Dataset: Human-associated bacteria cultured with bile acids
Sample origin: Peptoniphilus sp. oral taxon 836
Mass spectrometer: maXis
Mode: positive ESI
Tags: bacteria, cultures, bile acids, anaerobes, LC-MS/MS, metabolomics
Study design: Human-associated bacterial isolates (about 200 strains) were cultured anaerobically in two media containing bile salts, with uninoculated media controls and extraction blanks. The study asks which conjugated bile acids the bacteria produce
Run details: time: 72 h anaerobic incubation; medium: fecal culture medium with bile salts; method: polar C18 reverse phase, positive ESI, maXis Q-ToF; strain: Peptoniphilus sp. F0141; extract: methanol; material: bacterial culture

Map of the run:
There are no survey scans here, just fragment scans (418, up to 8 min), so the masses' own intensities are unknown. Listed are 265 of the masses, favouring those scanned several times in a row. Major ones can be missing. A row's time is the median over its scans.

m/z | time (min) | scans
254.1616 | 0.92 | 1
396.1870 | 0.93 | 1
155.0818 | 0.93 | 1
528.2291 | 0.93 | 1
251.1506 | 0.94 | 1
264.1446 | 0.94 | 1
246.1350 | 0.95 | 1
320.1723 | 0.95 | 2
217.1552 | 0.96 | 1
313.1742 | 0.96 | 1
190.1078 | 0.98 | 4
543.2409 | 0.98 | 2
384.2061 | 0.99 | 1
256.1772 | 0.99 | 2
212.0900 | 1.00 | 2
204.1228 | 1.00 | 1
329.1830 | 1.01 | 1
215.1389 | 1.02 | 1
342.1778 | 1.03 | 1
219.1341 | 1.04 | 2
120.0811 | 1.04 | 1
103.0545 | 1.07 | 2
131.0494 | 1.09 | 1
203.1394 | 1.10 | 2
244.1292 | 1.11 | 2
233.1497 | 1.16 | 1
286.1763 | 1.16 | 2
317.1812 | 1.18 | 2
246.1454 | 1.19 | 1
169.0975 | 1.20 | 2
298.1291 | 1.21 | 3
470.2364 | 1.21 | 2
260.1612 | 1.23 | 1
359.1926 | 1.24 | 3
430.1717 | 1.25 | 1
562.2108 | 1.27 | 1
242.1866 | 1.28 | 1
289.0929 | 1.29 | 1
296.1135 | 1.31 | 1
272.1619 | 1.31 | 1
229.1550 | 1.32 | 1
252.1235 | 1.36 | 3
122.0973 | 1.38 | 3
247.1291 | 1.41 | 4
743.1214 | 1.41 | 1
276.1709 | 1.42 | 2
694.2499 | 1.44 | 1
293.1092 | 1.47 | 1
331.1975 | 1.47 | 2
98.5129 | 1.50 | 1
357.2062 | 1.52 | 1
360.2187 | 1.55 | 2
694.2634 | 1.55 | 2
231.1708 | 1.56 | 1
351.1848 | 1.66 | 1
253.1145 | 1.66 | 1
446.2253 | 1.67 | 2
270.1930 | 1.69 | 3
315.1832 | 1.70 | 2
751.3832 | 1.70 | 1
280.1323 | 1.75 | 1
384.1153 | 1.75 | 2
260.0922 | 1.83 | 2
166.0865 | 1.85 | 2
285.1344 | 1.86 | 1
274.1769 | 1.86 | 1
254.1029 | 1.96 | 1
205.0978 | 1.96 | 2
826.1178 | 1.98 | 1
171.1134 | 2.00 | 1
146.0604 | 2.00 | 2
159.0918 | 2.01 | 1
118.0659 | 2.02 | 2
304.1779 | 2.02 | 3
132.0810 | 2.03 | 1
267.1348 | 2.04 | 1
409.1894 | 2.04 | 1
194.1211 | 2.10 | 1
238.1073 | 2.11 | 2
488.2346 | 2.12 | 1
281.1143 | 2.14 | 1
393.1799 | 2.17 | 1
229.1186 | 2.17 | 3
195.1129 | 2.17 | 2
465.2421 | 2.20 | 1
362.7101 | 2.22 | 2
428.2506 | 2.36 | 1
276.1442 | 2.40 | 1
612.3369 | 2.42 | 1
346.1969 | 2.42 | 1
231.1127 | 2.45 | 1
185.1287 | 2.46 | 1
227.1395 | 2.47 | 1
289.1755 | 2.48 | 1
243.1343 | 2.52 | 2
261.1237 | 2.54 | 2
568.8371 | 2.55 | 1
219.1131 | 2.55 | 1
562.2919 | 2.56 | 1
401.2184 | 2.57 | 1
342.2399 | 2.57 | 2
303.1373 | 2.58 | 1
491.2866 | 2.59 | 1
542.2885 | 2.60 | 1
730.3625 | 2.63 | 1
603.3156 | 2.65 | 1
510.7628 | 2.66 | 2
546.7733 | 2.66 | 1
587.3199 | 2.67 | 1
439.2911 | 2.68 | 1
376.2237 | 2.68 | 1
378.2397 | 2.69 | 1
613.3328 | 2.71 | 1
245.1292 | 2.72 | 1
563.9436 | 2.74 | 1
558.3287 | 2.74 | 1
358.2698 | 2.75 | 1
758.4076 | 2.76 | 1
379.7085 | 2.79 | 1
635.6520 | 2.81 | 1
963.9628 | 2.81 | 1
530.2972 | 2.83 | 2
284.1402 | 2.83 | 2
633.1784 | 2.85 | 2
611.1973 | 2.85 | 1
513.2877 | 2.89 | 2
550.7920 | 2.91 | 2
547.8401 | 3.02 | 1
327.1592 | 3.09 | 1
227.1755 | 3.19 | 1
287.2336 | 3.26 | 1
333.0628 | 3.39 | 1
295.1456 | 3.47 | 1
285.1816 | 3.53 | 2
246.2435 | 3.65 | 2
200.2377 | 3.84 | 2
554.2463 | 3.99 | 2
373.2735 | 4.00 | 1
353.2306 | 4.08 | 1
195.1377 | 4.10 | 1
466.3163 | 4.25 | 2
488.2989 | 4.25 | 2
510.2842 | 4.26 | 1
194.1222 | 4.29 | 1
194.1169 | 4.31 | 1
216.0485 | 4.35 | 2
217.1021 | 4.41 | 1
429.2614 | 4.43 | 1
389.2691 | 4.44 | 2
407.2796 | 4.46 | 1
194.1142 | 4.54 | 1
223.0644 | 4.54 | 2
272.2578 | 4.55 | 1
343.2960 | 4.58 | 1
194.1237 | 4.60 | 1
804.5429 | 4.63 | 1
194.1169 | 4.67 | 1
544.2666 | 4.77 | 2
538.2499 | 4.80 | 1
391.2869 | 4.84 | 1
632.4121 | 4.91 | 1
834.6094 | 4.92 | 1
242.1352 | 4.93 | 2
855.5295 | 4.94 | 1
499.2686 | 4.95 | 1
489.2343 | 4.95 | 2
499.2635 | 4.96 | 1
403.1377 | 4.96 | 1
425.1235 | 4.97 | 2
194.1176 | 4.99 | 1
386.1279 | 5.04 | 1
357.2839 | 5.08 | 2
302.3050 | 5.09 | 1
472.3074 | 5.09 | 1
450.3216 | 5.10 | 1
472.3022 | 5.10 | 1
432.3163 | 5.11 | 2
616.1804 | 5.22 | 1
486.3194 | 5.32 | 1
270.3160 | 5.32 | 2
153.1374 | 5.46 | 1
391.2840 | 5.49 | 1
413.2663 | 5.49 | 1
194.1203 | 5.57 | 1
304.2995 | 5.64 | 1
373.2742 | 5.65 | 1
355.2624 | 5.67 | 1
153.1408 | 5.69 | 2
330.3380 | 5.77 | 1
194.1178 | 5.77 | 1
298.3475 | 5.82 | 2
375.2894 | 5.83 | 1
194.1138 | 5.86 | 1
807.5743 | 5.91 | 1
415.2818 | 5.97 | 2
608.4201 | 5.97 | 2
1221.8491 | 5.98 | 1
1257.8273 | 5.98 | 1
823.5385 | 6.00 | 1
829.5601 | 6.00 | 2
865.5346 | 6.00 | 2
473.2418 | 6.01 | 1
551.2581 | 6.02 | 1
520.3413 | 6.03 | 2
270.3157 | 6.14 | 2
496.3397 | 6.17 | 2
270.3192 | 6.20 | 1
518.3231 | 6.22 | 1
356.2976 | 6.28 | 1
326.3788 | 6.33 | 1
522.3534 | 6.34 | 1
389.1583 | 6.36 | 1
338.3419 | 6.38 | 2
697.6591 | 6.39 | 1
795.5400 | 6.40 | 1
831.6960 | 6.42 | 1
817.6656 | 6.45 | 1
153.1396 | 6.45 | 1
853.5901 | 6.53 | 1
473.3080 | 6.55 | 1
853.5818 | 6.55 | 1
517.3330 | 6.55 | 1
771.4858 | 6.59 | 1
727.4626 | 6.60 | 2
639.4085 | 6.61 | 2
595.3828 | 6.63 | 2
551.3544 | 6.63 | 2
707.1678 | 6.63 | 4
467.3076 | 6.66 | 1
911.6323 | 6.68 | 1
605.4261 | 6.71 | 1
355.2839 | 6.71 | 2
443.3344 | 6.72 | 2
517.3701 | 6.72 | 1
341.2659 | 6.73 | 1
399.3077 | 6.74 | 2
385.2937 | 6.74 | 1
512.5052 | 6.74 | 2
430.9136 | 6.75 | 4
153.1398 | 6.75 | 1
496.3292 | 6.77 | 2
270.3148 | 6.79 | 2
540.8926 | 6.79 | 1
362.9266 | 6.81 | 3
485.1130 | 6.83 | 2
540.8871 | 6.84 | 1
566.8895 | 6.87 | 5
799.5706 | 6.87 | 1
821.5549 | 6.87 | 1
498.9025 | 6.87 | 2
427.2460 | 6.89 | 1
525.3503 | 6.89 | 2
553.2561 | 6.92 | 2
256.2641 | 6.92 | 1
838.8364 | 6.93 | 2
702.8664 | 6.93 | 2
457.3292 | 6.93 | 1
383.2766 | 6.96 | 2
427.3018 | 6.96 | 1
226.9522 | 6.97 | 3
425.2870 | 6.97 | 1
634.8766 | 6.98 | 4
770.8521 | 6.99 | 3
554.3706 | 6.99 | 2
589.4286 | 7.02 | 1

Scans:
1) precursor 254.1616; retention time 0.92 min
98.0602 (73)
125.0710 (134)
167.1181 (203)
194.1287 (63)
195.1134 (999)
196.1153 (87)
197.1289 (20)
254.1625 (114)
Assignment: [M+H]+ of C11H19N5O2; a weak lead is Verpacamide A, NC(N)=NCCCC1NC(=O)C2CCCN2C1=O or something close to it. Likely class: Carboxylic acids and derivatives.

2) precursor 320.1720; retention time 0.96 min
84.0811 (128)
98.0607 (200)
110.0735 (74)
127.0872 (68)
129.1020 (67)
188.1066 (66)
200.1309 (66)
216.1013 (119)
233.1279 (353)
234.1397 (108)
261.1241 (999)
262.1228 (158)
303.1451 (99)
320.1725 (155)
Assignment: [M+H]+ of C15H21N5O3; a weak lead is N=C(N)NCCCC1NC(=O)C(Cc2ccc(O)cc2)NC1=O or something close to it.

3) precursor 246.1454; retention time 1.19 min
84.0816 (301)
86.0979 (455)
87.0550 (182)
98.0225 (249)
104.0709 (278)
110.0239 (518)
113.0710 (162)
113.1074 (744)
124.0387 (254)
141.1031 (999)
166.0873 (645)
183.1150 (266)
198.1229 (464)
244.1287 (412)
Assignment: [M+H]+ of C10H19N3O4; a weak lead is Asn-Leu, CC(C)CC(NC(=O)C(N)CC(N)=O)C(=O)O or something close to it. Likely class: Carboxylic acids and derivatives.
Possible structures for C10H19N3O4 [M+H]+ (probability): Asn-Leu, CC(C)CC(NC(=O)C(N)CC(N)=O)C(=O)O (0.41); Asparaginyl-Isoleucine, CCC(C)C(NC(=O)C(N)CC(N)=O)C(=O)O (0.03); other (0.56)

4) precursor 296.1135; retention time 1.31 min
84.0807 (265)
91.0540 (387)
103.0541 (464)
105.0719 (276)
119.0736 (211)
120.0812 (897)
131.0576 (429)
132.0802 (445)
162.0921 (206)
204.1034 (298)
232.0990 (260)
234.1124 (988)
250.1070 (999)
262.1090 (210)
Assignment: [M+H]+ of C14H17NO6; a weak lead is 2-[[(1R)-1-carboxy-2-phenylethyl]amino]pentanedioic acid, O=C(O)CCC(NC(Cc1ccccc1)C(=O)O)C(=O)O or something close to it. Likely class: Carboxylic acids and derivatives.
Possible structures for C14H17NO6 [M+H]+ (probability): 2-[[(1R)-1-carboxy-2-phenylethyl]amino]pentanedioic acid, O=C(O)CCC(NC(Cc1ccccc1)C(=O)O)C(=O)O (0.20); other (0.80)

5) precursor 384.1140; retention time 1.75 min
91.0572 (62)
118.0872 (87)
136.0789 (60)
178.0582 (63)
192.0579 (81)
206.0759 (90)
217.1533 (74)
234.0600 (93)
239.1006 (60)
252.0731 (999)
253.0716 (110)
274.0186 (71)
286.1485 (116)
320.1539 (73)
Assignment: Fragment formulas: 252.0731 C9H10N5O4+, 234.0600 C8H12NO7+, 206.0759 C6H12N3O5+. [M+H]+ of C14H17N5O8; best candidate, uncertain: S-N6-succinyladenosine, O=C(O)CC(Nc1ncnc2c1ncn2C1OC(CO)C(O)C1O)C(=O)O.
Possible structures for C14H17N5O8 [M+H]+ (probability): S-N6-succinyladenosine, O=C(O)CC(Nc1ncnc2c1ncn2C1OC(CO)C(O)C1O)C(=O)O (0.51); Nc1nc2c(c(=O)[nH]1)n(CC=CC(=O)O)c(=O)n2C1OC(CO)C(O)C1O (0.04); other (0.45)

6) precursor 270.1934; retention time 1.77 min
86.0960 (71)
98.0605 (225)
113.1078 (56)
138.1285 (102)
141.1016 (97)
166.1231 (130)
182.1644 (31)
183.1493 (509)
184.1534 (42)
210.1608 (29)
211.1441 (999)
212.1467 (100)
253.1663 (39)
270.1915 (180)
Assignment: C12H24N5O2+; most likely C12H23N5O2 as [M+H]+. No structure assigned. Likely class: Carboxylic acids and derivatives.
Possible structures for C12H23N5O2 [M+H]+ (probability): cyclo(L-Leu-Arg), CC(C)CC1NC(=O)C(CCCNC(=N)N)NC1=O (0.44); CCC(C)C1NC(=O)C(CCCNC(=N)N)NC1=O (in silico) (0.07); other (0.49)

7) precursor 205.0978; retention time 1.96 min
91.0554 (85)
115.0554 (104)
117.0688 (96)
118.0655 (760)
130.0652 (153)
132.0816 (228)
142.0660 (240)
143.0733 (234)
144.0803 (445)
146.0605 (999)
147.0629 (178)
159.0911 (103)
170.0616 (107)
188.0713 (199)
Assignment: Putatively Tryptophan (C11H12N2O2, [M+H]+): NC(Cc1c[nH]c2ccccc12)C(=O)O. Belongs to Organoheterocyclic compounds > Indoles and derivatives.

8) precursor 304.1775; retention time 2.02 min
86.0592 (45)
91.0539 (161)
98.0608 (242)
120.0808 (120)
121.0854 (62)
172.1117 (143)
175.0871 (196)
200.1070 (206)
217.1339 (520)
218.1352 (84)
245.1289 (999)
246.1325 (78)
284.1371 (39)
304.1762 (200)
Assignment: Assigned ions: 245.1289 C14H17N2O2+, 217.1339 C13H17N2O+, 98.0608 C5H8NO+. [M+H]+ of C15H21N5O2; probably N=C(N)NCCCC1NC(=O)C(Cc2ccccc2)NC1=O or a near isomer. Likely class: Carboxylic acids and derivatives.

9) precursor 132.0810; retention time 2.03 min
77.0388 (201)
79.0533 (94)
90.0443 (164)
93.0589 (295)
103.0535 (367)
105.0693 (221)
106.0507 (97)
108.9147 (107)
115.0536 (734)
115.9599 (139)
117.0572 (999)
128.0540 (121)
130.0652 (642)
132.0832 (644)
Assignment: C9H9N, [M+H]+: Methyl indole or an isomer (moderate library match). Cc1cc2ccccc2[nH]1

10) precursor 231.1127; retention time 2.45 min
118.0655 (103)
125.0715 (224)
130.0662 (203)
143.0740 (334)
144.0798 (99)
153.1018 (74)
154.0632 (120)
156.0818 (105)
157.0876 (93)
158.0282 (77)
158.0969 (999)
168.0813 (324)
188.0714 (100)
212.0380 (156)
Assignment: [M+H]+ of C13H14N2O2; probably Tetrahydroharman-3-carboxylic acid, CC1NC(C(=O)O)Cc2c1[nH]c1ccccc21 or a near isomer. This scan alone may not settle the call.
Possible structures for C13H14N2O2 [M+H]+ (probability): Tetrahydroharman-3-carboxylic acid, CC1NC(C(=O)O)Cc2c1[nH]c1ccccc21 (0.48); CC1c2c([nH]c3ccccc23)CNC1C(=O)O (0.04); CC1NCC(C(=O)O)c2c1[nH]c1ccccc21 (0.04); other (0.44)

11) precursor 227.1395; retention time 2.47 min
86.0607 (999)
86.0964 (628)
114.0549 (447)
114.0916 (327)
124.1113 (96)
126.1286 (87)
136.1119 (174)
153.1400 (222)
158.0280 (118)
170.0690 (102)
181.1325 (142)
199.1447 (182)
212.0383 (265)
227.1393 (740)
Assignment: Formula C11H18N2O3, ion [M+H]+. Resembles cyclo(L-Leu-L-4-Hyp) (CC(C)CC1NC(=O)C2CC(O)CN2C1=O) but not peak for peak; possibly an isomer. Belongs to Carboxylic acids and derivatives.

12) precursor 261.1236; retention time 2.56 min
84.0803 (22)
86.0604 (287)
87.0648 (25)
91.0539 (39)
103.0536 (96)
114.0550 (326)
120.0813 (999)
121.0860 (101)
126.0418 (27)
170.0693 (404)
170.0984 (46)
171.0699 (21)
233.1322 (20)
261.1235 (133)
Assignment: Formula C14H16N2O3, ion [M+H]+. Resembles cyclo(Phe-4-Hyp) (O=C1NC(Cc2ccccc2)C(=O)N2CC(O)CC12) but not peak for peak; possibly an isomer. Class: Organic acids and derivatives > Carboxylic acids and derivatives.

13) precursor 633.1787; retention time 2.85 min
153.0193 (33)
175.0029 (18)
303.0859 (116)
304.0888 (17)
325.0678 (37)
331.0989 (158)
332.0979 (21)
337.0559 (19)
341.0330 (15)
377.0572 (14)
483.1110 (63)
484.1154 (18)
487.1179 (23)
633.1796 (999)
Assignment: Fragments: 331.0989 C12H20NaO9+, 325.0678 C16H14NaO6+, 303.0859 C16H15O6+. [M+Na]+ of C28H34O15; probably Hesperidin, COc1ccc(C2CC(=O)c3c(O)cc(OC4OC(COC5OC(C)C(O)C(O)C5O)C(O)C(O)C4O)cc3O2)cc1O or a near isomer. Likely class: Flavonoids.
Possible structures for C28H34O15 [M+Na]+ (probability): Hesperidin, COc1ccc(C2CC(=O)c3c(O)cc(OC4OC(COC5OC(C)C(O)C(O)C5O)C(O)C(O)C4O)cc3O2)cc1O (0.30); Neohesperidin, COc1ccc(C2CC(=O)c3c(O)cc(OC4OC(CO)C(O)C(O)C4OC4OC(C)C(O)C(O)C4O)cc3O2)cc1O (0.10); COc1cc(C2CC(=O)c3c(O)cc(OC4OC(CO)C(O)C(O)C4OC4OC(C)C(O)C(O)C4O)cc3O2)ccc1O (0.04); other (0.56)

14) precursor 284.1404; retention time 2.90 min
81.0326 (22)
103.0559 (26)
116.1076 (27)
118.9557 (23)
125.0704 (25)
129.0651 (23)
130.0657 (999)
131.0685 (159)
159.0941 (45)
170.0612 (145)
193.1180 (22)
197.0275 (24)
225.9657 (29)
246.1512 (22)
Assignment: Tentative: cyclo(L-Trp-L-Pro) (C16H17N3O2, [M+H]+), O=C1NC(Cc2c[nH]c3ccccc23)C(=O)N2CCCC12, or a close isomer.

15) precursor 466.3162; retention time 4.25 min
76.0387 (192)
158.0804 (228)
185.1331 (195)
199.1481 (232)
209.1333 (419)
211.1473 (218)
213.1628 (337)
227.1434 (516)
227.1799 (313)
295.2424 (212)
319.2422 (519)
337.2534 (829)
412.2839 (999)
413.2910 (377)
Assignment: Assigned product ions: 412.2839 C26H38NO3+, 337.2534 C24H33O+, 319.2422 C24H31+. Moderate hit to glycocholic acid, CC(CCC(O)=NCC(=O)O)C1CCC2C3C(O)CC4CC(O)CCC4(C)C3CC(O)C12C; C26H43NO6 as [M+H]+. The formula is firmer than the structure.

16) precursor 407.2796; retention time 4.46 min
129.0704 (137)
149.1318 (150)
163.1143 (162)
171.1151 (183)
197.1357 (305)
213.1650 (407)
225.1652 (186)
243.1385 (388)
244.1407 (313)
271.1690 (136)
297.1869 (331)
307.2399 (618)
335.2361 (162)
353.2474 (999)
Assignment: Assigned product ions: 353.2474 C24H33O2+, 213.1650 C16H21+. [M+H]+ of C24H38O5; a weak lead is 3-alpha-7-beta-12-keto, CC(CCC(=O)O)C1CCC2C3C(O)CC4CC(O)CCC4(C)C3CC(=O)C12C or something close to it.

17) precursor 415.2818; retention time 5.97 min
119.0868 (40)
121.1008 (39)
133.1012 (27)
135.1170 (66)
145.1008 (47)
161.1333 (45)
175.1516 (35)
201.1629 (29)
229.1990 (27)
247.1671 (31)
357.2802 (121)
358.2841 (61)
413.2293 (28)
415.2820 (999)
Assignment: Formula C24H40O4, ion [M+Na]+. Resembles Deoxycholic acid (C1C(O)CCC2(C)C1CCC1C2CC(O)C2(C)C(C(C)CCC(=O)O)CCC12) but not peak for peak; possibly an isomer. Could also be ChenoDeoxyCholic acid (CC(CCC(=O)O)C1CCC2C3C(O)CC4CC(O)CCC4(C)C3CCC12C).

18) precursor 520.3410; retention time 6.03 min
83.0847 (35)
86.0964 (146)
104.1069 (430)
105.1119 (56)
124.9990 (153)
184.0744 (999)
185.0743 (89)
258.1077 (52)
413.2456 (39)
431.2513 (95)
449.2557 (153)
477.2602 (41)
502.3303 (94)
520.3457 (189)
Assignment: Lipid: LPC 18:2 (C26H50NO7P, [M+H]+).

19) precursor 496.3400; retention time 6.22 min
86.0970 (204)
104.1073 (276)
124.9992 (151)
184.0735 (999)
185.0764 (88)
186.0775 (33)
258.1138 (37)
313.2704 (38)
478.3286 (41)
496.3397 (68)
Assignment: Lipid: LPC 16:0 (C24H50NO7P, [M+H]+).

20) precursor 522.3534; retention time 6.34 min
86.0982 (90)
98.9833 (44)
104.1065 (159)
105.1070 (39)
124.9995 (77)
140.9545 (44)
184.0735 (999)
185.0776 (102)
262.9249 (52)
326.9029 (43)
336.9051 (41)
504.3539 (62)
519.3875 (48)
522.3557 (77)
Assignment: Assigned product ions: 184.0735 C5H15NO4P+, 124.9995 C2H6O4P+, 104.1065 C5H14NO+, 98.9833 H4O4P+. Lipid: LPC 18:1 (C26H52NO7P, [M+H]+).

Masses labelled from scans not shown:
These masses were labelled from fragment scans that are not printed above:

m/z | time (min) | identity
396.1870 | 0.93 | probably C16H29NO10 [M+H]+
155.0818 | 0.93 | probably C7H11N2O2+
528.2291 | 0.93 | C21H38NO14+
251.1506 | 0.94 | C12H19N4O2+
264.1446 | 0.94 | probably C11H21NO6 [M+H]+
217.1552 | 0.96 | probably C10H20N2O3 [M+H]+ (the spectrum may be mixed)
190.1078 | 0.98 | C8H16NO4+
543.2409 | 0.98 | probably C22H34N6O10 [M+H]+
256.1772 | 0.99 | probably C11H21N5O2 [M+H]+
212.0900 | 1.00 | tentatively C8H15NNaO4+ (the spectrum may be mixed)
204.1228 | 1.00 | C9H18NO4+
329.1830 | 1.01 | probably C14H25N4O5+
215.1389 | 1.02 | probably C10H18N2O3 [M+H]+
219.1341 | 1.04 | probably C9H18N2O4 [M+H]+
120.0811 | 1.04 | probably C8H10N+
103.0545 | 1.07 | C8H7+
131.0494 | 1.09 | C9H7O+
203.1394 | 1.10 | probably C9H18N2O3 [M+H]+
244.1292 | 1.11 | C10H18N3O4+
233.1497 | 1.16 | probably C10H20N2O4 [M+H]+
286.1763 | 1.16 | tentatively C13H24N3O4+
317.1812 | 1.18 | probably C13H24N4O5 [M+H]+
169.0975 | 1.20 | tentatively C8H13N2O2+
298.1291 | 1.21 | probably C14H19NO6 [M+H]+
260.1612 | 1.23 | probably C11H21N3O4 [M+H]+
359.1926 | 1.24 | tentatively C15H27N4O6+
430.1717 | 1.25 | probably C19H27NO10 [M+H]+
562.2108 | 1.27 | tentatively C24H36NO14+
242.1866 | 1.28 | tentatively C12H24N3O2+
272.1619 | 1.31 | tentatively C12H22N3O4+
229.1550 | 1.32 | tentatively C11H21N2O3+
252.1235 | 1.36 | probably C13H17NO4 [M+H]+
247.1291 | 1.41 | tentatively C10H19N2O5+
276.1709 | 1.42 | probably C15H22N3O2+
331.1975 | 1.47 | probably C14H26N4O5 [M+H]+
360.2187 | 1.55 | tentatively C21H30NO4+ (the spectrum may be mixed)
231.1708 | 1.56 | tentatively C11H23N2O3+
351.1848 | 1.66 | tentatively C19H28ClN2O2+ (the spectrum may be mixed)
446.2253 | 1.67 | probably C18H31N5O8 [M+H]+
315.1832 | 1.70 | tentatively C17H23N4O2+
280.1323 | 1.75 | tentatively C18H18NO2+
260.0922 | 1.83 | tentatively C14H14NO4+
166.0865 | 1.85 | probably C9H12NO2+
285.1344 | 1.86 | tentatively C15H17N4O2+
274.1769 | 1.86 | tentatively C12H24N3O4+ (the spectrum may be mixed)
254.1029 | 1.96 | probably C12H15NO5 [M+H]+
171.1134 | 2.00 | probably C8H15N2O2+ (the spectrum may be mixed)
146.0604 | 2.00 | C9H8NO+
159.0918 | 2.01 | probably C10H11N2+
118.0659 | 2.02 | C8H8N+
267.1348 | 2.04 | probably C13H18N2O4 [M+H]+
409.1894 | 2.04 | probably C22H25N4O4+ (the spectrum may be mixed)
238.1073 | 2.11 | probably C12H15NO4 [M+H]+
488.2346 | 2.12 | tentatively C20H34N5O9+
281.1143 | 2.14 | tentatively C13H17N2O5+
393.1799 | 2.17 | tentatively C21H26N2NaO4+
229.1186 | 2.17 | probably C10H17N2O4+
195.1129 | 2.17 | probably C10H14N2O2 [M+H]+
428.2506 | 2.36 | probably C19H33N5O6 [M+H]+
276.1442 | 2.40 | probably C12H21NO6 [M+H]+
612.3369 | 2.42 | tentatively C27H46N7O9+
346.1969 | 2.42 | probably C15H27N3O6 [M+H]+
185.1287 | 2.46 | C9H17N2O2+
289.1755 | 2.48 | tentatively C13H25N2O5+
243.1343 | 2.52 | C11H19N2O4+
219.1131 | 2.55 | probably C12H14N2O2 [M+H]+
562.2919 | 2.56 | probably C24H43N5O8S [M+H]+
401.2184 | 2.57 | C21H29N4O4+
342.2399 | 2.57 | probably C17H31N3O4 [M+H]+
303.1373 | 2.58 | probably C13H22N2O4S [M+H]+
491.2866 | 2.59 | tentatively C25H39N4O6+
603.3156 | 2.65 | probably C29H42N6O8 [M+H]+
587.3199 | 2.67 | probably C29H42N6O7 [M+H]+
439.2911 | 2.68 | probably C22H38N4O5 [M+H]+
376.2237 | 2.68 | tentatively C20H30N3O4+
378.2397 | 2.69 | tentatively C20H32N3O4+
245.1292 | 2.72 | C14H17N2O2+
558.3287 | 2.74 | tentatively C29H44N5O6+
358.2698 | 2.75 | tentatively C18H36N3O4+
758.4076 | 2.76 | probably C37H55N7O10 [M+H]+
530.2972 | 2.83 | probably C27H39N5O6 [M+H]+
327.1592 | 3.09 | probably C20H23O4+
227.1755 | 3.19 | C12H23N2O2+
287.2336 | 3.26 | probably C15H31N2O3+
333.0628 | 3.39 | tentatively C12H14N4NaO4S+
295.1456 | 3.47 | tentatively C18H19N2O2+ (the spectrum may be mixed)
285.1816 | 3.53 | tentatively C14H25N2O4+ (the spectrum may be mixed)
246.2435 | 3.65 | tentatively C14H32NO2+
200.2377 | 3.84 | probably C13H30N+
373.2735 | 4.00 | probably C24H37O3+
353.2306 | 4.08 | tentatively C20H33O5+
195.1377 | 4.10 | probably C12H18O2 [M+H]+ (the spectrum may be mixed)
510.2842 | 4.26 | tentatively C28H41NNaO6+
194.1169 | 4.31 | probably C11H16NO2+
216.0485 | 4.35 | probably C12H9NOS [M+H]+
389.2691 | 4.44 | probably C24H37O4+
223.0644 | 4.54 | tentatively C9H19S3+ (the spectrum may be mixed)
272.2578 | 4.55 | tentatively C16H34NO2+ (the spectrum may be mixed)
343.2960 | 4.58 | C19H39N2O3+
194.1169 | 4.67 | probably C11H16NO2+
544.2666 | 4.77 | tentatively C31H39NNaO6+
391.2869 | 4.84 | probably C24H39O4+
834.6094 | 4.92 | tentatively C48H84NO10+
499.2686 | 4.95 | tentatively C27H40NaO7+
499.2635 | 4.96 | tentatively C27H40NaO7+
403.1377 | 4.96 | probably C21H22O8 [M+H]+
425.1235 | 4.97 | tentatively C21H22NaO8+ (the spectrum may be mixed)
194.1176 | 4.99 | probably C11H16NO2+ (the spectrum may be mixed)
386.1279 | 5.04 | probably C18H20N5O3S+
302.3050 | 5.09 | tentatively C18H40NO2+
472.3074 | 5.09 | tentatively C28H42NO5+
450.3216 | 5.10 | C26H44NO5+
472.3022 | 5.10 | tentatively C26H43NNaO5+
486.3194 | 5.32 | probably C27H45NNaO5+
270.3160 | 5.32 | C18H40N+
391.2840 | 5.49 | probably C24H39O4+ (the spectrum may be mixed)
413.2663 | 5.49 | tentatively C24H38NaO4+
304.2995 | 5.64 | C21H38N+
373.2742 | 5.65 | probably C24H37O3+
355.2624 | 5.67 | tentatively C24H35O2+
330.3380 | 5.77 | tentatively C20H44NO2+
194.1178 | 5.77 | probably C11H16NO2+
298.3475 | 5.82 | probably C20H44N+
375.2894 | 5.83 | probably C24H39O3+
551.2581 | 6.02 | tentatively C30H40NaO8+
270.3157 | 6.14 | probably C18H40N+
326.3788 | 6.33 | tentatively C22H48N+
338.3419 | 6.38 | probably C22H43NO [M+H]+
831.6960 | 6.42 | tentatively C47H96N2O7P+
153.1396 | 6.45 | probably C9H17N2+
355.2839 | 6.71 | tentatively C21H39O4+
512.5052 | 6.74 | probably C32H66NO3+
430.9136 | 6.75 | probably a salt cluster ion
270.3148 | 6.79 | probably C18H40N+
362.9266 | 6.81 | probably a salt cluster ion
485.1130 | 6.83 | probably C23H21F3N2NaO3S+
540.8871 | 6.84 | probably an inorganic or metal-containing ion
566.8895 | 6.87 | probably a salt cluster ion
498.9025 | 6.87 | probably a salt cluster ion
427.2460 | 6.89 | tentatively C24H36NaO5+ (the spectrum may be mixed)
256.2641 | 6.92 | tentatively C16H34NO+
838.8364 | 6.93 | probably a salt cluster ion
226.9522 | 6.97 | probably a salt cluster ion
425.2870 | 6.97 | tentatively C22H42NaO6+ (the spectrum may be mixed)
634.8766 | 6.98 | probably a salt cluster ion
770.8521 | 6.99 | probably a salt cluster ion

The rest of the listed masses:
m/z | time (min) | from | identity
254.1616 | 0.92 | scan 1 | tentatively Verpacamide A or an isomer, C11H19N5O2 [M+H]+
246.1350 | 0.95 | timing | probably [M+H-H2O]+ of the molecule that gives 264.1446 (C11H21NO6)
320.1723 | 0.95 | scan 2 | tentatively N=C(N)NCCCC1NC(=O)C(Cc2ccc(O)cc2)NC1=O or an isomer, C15H21N5O3 [M+H]+
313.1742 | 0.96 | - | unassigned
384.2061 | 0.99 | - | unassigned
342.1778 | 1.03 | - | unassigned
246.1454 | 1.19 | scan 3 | tentatively Asn-Leu or an isomer, C10H19N3O4 [M+H]+
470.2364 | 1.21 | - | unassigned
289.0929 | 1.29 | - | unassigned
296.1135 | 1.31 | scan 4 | tentatively 2-[[(1R)-1-carboxy-2-phenylethyl]amino]pentanedioic acid or an isomer, C14H17NO6 [M+H]+
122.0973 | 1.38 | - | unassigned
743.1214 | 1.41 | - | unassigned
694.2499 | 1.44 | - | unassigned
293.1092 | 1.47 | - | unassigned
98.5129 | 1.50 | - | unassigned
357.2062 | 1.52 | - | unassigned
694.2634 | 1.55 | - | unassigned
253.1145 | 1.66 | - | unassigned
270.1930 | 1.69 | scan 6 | probably C12H23N5O2 [M+H]+
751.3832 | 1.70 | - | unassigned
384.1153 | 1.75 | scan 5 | tentatively S-N6-succinyladenosine, C14H17N5O8 [M+H]+
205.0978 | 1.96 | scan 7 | putatively Tryptophan, C11H12N2O2 [M+H]+
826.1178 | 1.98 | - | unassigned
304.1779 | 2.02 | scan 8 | likely N=C(N)NCCCC1NC(=O)C(Cc2ccccc2)NC1=O or an isomer, C15H21N5O2 [M+H]+
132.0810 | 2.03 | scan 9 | tentatively Methyl indole or an isomer, C9H9N [M+H]+
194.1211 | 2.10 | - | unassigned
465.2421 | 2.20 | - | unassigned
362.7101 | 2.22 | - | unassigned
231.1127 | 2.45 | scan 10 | likely Tetrahydroharman-3-carboxylic acid or an isomer, C13H14N2O2 [M+H]+
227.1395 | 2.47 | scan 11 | tentatively cyclo(L-Leu-L-4-Hyp) or an isomer, C11H18N2O3 [M+H]+
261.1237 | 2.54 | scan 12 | tentatively cyclo(Phe-4-Hyp) or an isomer, C14H16N2O3 [M+H]+
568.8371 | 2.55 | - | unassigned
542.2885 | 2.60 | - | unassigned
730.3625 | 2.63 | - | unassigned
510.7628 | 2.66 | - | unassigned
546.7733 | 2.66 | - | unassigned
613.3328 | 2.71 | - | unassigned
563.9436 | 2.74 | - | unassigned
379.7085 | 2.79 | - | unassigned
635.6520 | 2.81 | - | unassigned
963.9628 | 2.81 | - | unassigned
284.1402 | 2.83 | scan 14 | tentatively cyclo(L-Trp-L-Pro) or an isomer, C16H17N3O2 [M+H]+
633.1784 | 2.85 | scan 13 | likely Hesperidin or an isomer, C28H34O15 [M+Na]+
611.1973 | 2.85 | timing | probably [M+H]+ of the molecule that gives 633.1784 (likely Hesperidin or an isomer)
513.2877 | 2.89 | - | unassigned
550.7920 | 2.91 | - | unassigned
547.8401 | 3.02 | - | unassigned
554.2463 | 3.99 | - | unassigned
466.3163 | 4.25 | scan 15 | tentatively glycocholic acid or an isomer, C26H43NO6 [M+H]+
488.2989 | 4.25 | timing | probably [M+Na]+ of the molecule that gives 466.3163 (tentatively glycocholic acid or an isomer)
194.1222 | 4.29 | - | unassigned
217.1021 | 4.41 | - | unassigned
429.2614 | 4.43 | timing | probably [M+Na]+ of the molecule that gives 407.2796 (tentatively 3-alpha-7-beta-12-keto or an isomer)
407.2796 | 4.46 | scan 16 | tentatively 3-alpha-7-beta-12-keto or an isomer, C24H38O5 [M+H]+
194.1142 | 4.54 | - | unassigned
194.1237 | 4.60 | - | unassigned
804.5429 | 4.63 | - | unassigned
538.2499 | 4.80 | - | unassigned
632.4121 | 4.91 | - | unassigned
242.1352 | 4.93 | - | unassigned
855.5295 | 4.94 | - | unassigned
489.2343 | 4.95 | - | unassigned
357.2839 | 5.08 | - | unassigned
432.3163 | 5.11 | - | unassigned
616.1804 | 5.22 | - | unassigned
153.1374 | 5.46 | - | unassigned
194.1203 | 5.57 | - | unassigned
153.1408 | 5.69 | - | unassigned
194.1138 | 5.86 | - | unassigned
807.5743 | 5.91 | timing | probably [2M+Na]+ of the molecule that gives 415.2818 (tentatively Deoxycholic acid or an isomer)
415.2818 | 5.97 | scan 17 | tentatively Deoxycholic acid or an isomer, C24H40O4 [M+Na]+
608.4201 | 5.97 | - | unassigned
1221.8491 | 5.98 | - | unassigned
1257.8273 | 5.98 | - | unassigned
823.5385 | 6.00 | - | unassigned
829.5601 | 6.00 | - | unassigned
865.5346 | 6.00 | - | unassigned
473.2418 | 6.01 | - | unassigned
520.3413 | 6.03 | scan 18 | LPC 18:2, C26H50NO7P [M+H]+
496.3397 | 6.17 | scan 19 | LPC 16:0, C24H50NO7P [M+H]+
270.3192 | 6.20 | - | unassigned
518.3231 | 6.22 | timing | probably [M+Na]+ of the molecule that gives 496.3397 (LPC 16:0)
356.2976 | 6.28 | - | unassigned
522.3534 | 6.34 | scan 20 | LPC 18:1, C26H52NO7P [M+H]+
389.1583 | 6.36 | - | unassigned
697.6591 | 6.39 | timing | probably [2M+Na]+ of the molecule that gives 338.3419 (C22H43NO)
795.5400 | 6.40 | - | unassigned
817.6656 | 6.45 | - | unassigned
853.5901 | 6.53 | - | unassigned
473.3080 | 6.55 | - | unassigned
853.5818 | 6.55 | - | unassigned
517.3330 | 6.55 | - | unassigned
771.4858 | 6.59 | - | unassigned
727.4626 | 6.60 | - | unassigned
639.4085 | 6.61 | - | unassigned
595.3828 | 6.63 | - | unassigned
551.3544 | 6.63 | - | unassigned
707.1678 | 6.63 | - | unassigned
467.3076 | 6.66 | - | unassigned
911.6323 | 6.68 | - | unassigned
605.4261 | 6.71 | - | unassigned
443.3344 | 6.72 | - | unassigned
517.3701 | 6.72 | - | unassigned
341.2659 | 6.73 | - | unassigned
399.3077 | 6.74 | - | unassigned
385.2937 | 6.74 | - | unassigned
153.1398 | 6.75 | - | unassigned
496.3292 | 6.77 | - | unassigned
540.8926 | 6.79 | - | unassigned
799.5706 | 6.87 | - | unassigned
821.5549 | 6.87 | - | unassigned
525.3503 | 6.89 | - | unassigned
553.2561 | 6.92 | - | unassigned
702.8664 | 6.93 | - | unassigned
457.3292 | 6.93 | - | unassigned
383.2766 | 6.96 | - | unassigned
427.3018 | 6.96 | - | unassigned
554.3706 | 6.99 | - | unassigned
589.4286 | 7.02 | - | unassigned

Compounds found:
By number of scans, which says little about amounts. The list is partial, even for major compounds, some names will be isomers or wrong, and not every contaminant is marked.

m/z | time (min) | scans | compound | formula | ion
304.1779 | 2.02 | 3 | likely N=C(N)NCCCC1NC(=O)C(Cc2ccccc2)NC1=O or an isomer | C15H21N5O2 | [M+H]+
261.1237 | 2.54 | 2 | tentatively cyclo(Phe-4-Hyp) or an isomer | C14H16N2O3 | [M+H]+
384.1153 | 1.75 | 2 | tentatively S-N6-succinyladenosine | C14H17N5O8 | [M+H]+
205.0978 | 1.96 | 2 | putatively Tryptophan | C11H12N2O2 | [M+H]+
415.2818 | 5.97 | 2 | tentatively Deoxycholic acid or an isomer | C24H40O4 | [M+Na]+
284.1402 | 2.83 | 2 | tentatively cyclo(L-Trp-L-Pro) or an isomer | C16H17N3O2 | [M+H]+
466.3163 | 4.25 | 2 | tentatively glycocholic acid or an isomer | C26H43NO6 | [M+H]+
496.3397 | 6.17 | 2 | LPC 16:0 | C24H50NO7P | [M+H]+
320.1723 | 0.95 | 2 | tentatively N=C(N)NCCCC1NC(=O)C(Cc2ccc(O)cc2)NC1=O or an isomer | C15H21N5O3 | [M+H]+
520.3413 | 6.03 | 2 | LPC 18:2 | C26H50NO7P | [M+H]+
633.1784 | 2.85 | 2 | likely Hesperidin or an isomer | C28H34O15 | [M+Na]+
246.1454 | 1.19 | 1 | tentatively Asn-Leu or an isomer | C10H19N3O4 | [M+H]+
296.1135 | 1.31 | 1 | tentatively 2-[[(1R)-1-carboxy-2-phenylethyl]amino]pentanedioic acid or an isomer | C14H17NO6 | [M+H]+
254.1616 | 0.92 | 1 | tentatively Verpacamide A or an isomer | C11H19N5O2 | [M+H]+
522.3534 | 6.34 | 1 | LPC 18:1 | C26H52NO7P | [M+H]+
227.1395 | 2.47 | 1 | tentatively cyclo(L-Leu-L-4-Hyp) or an isomer | C11H18N2O3 | [M+H]+
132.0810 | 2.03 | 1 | tentatively Methyl indole or an isomer | C9H9N | [M+H]+
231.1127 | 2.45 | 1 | likely Tetrahydroharman-3-carboxylic acid or an isomer | C13H14N2O2 | [M+H]+
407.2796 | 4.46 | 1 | tentatively 3-alpha-7-beta-12-keto or an isomer | C24H38O5 | [M+H]+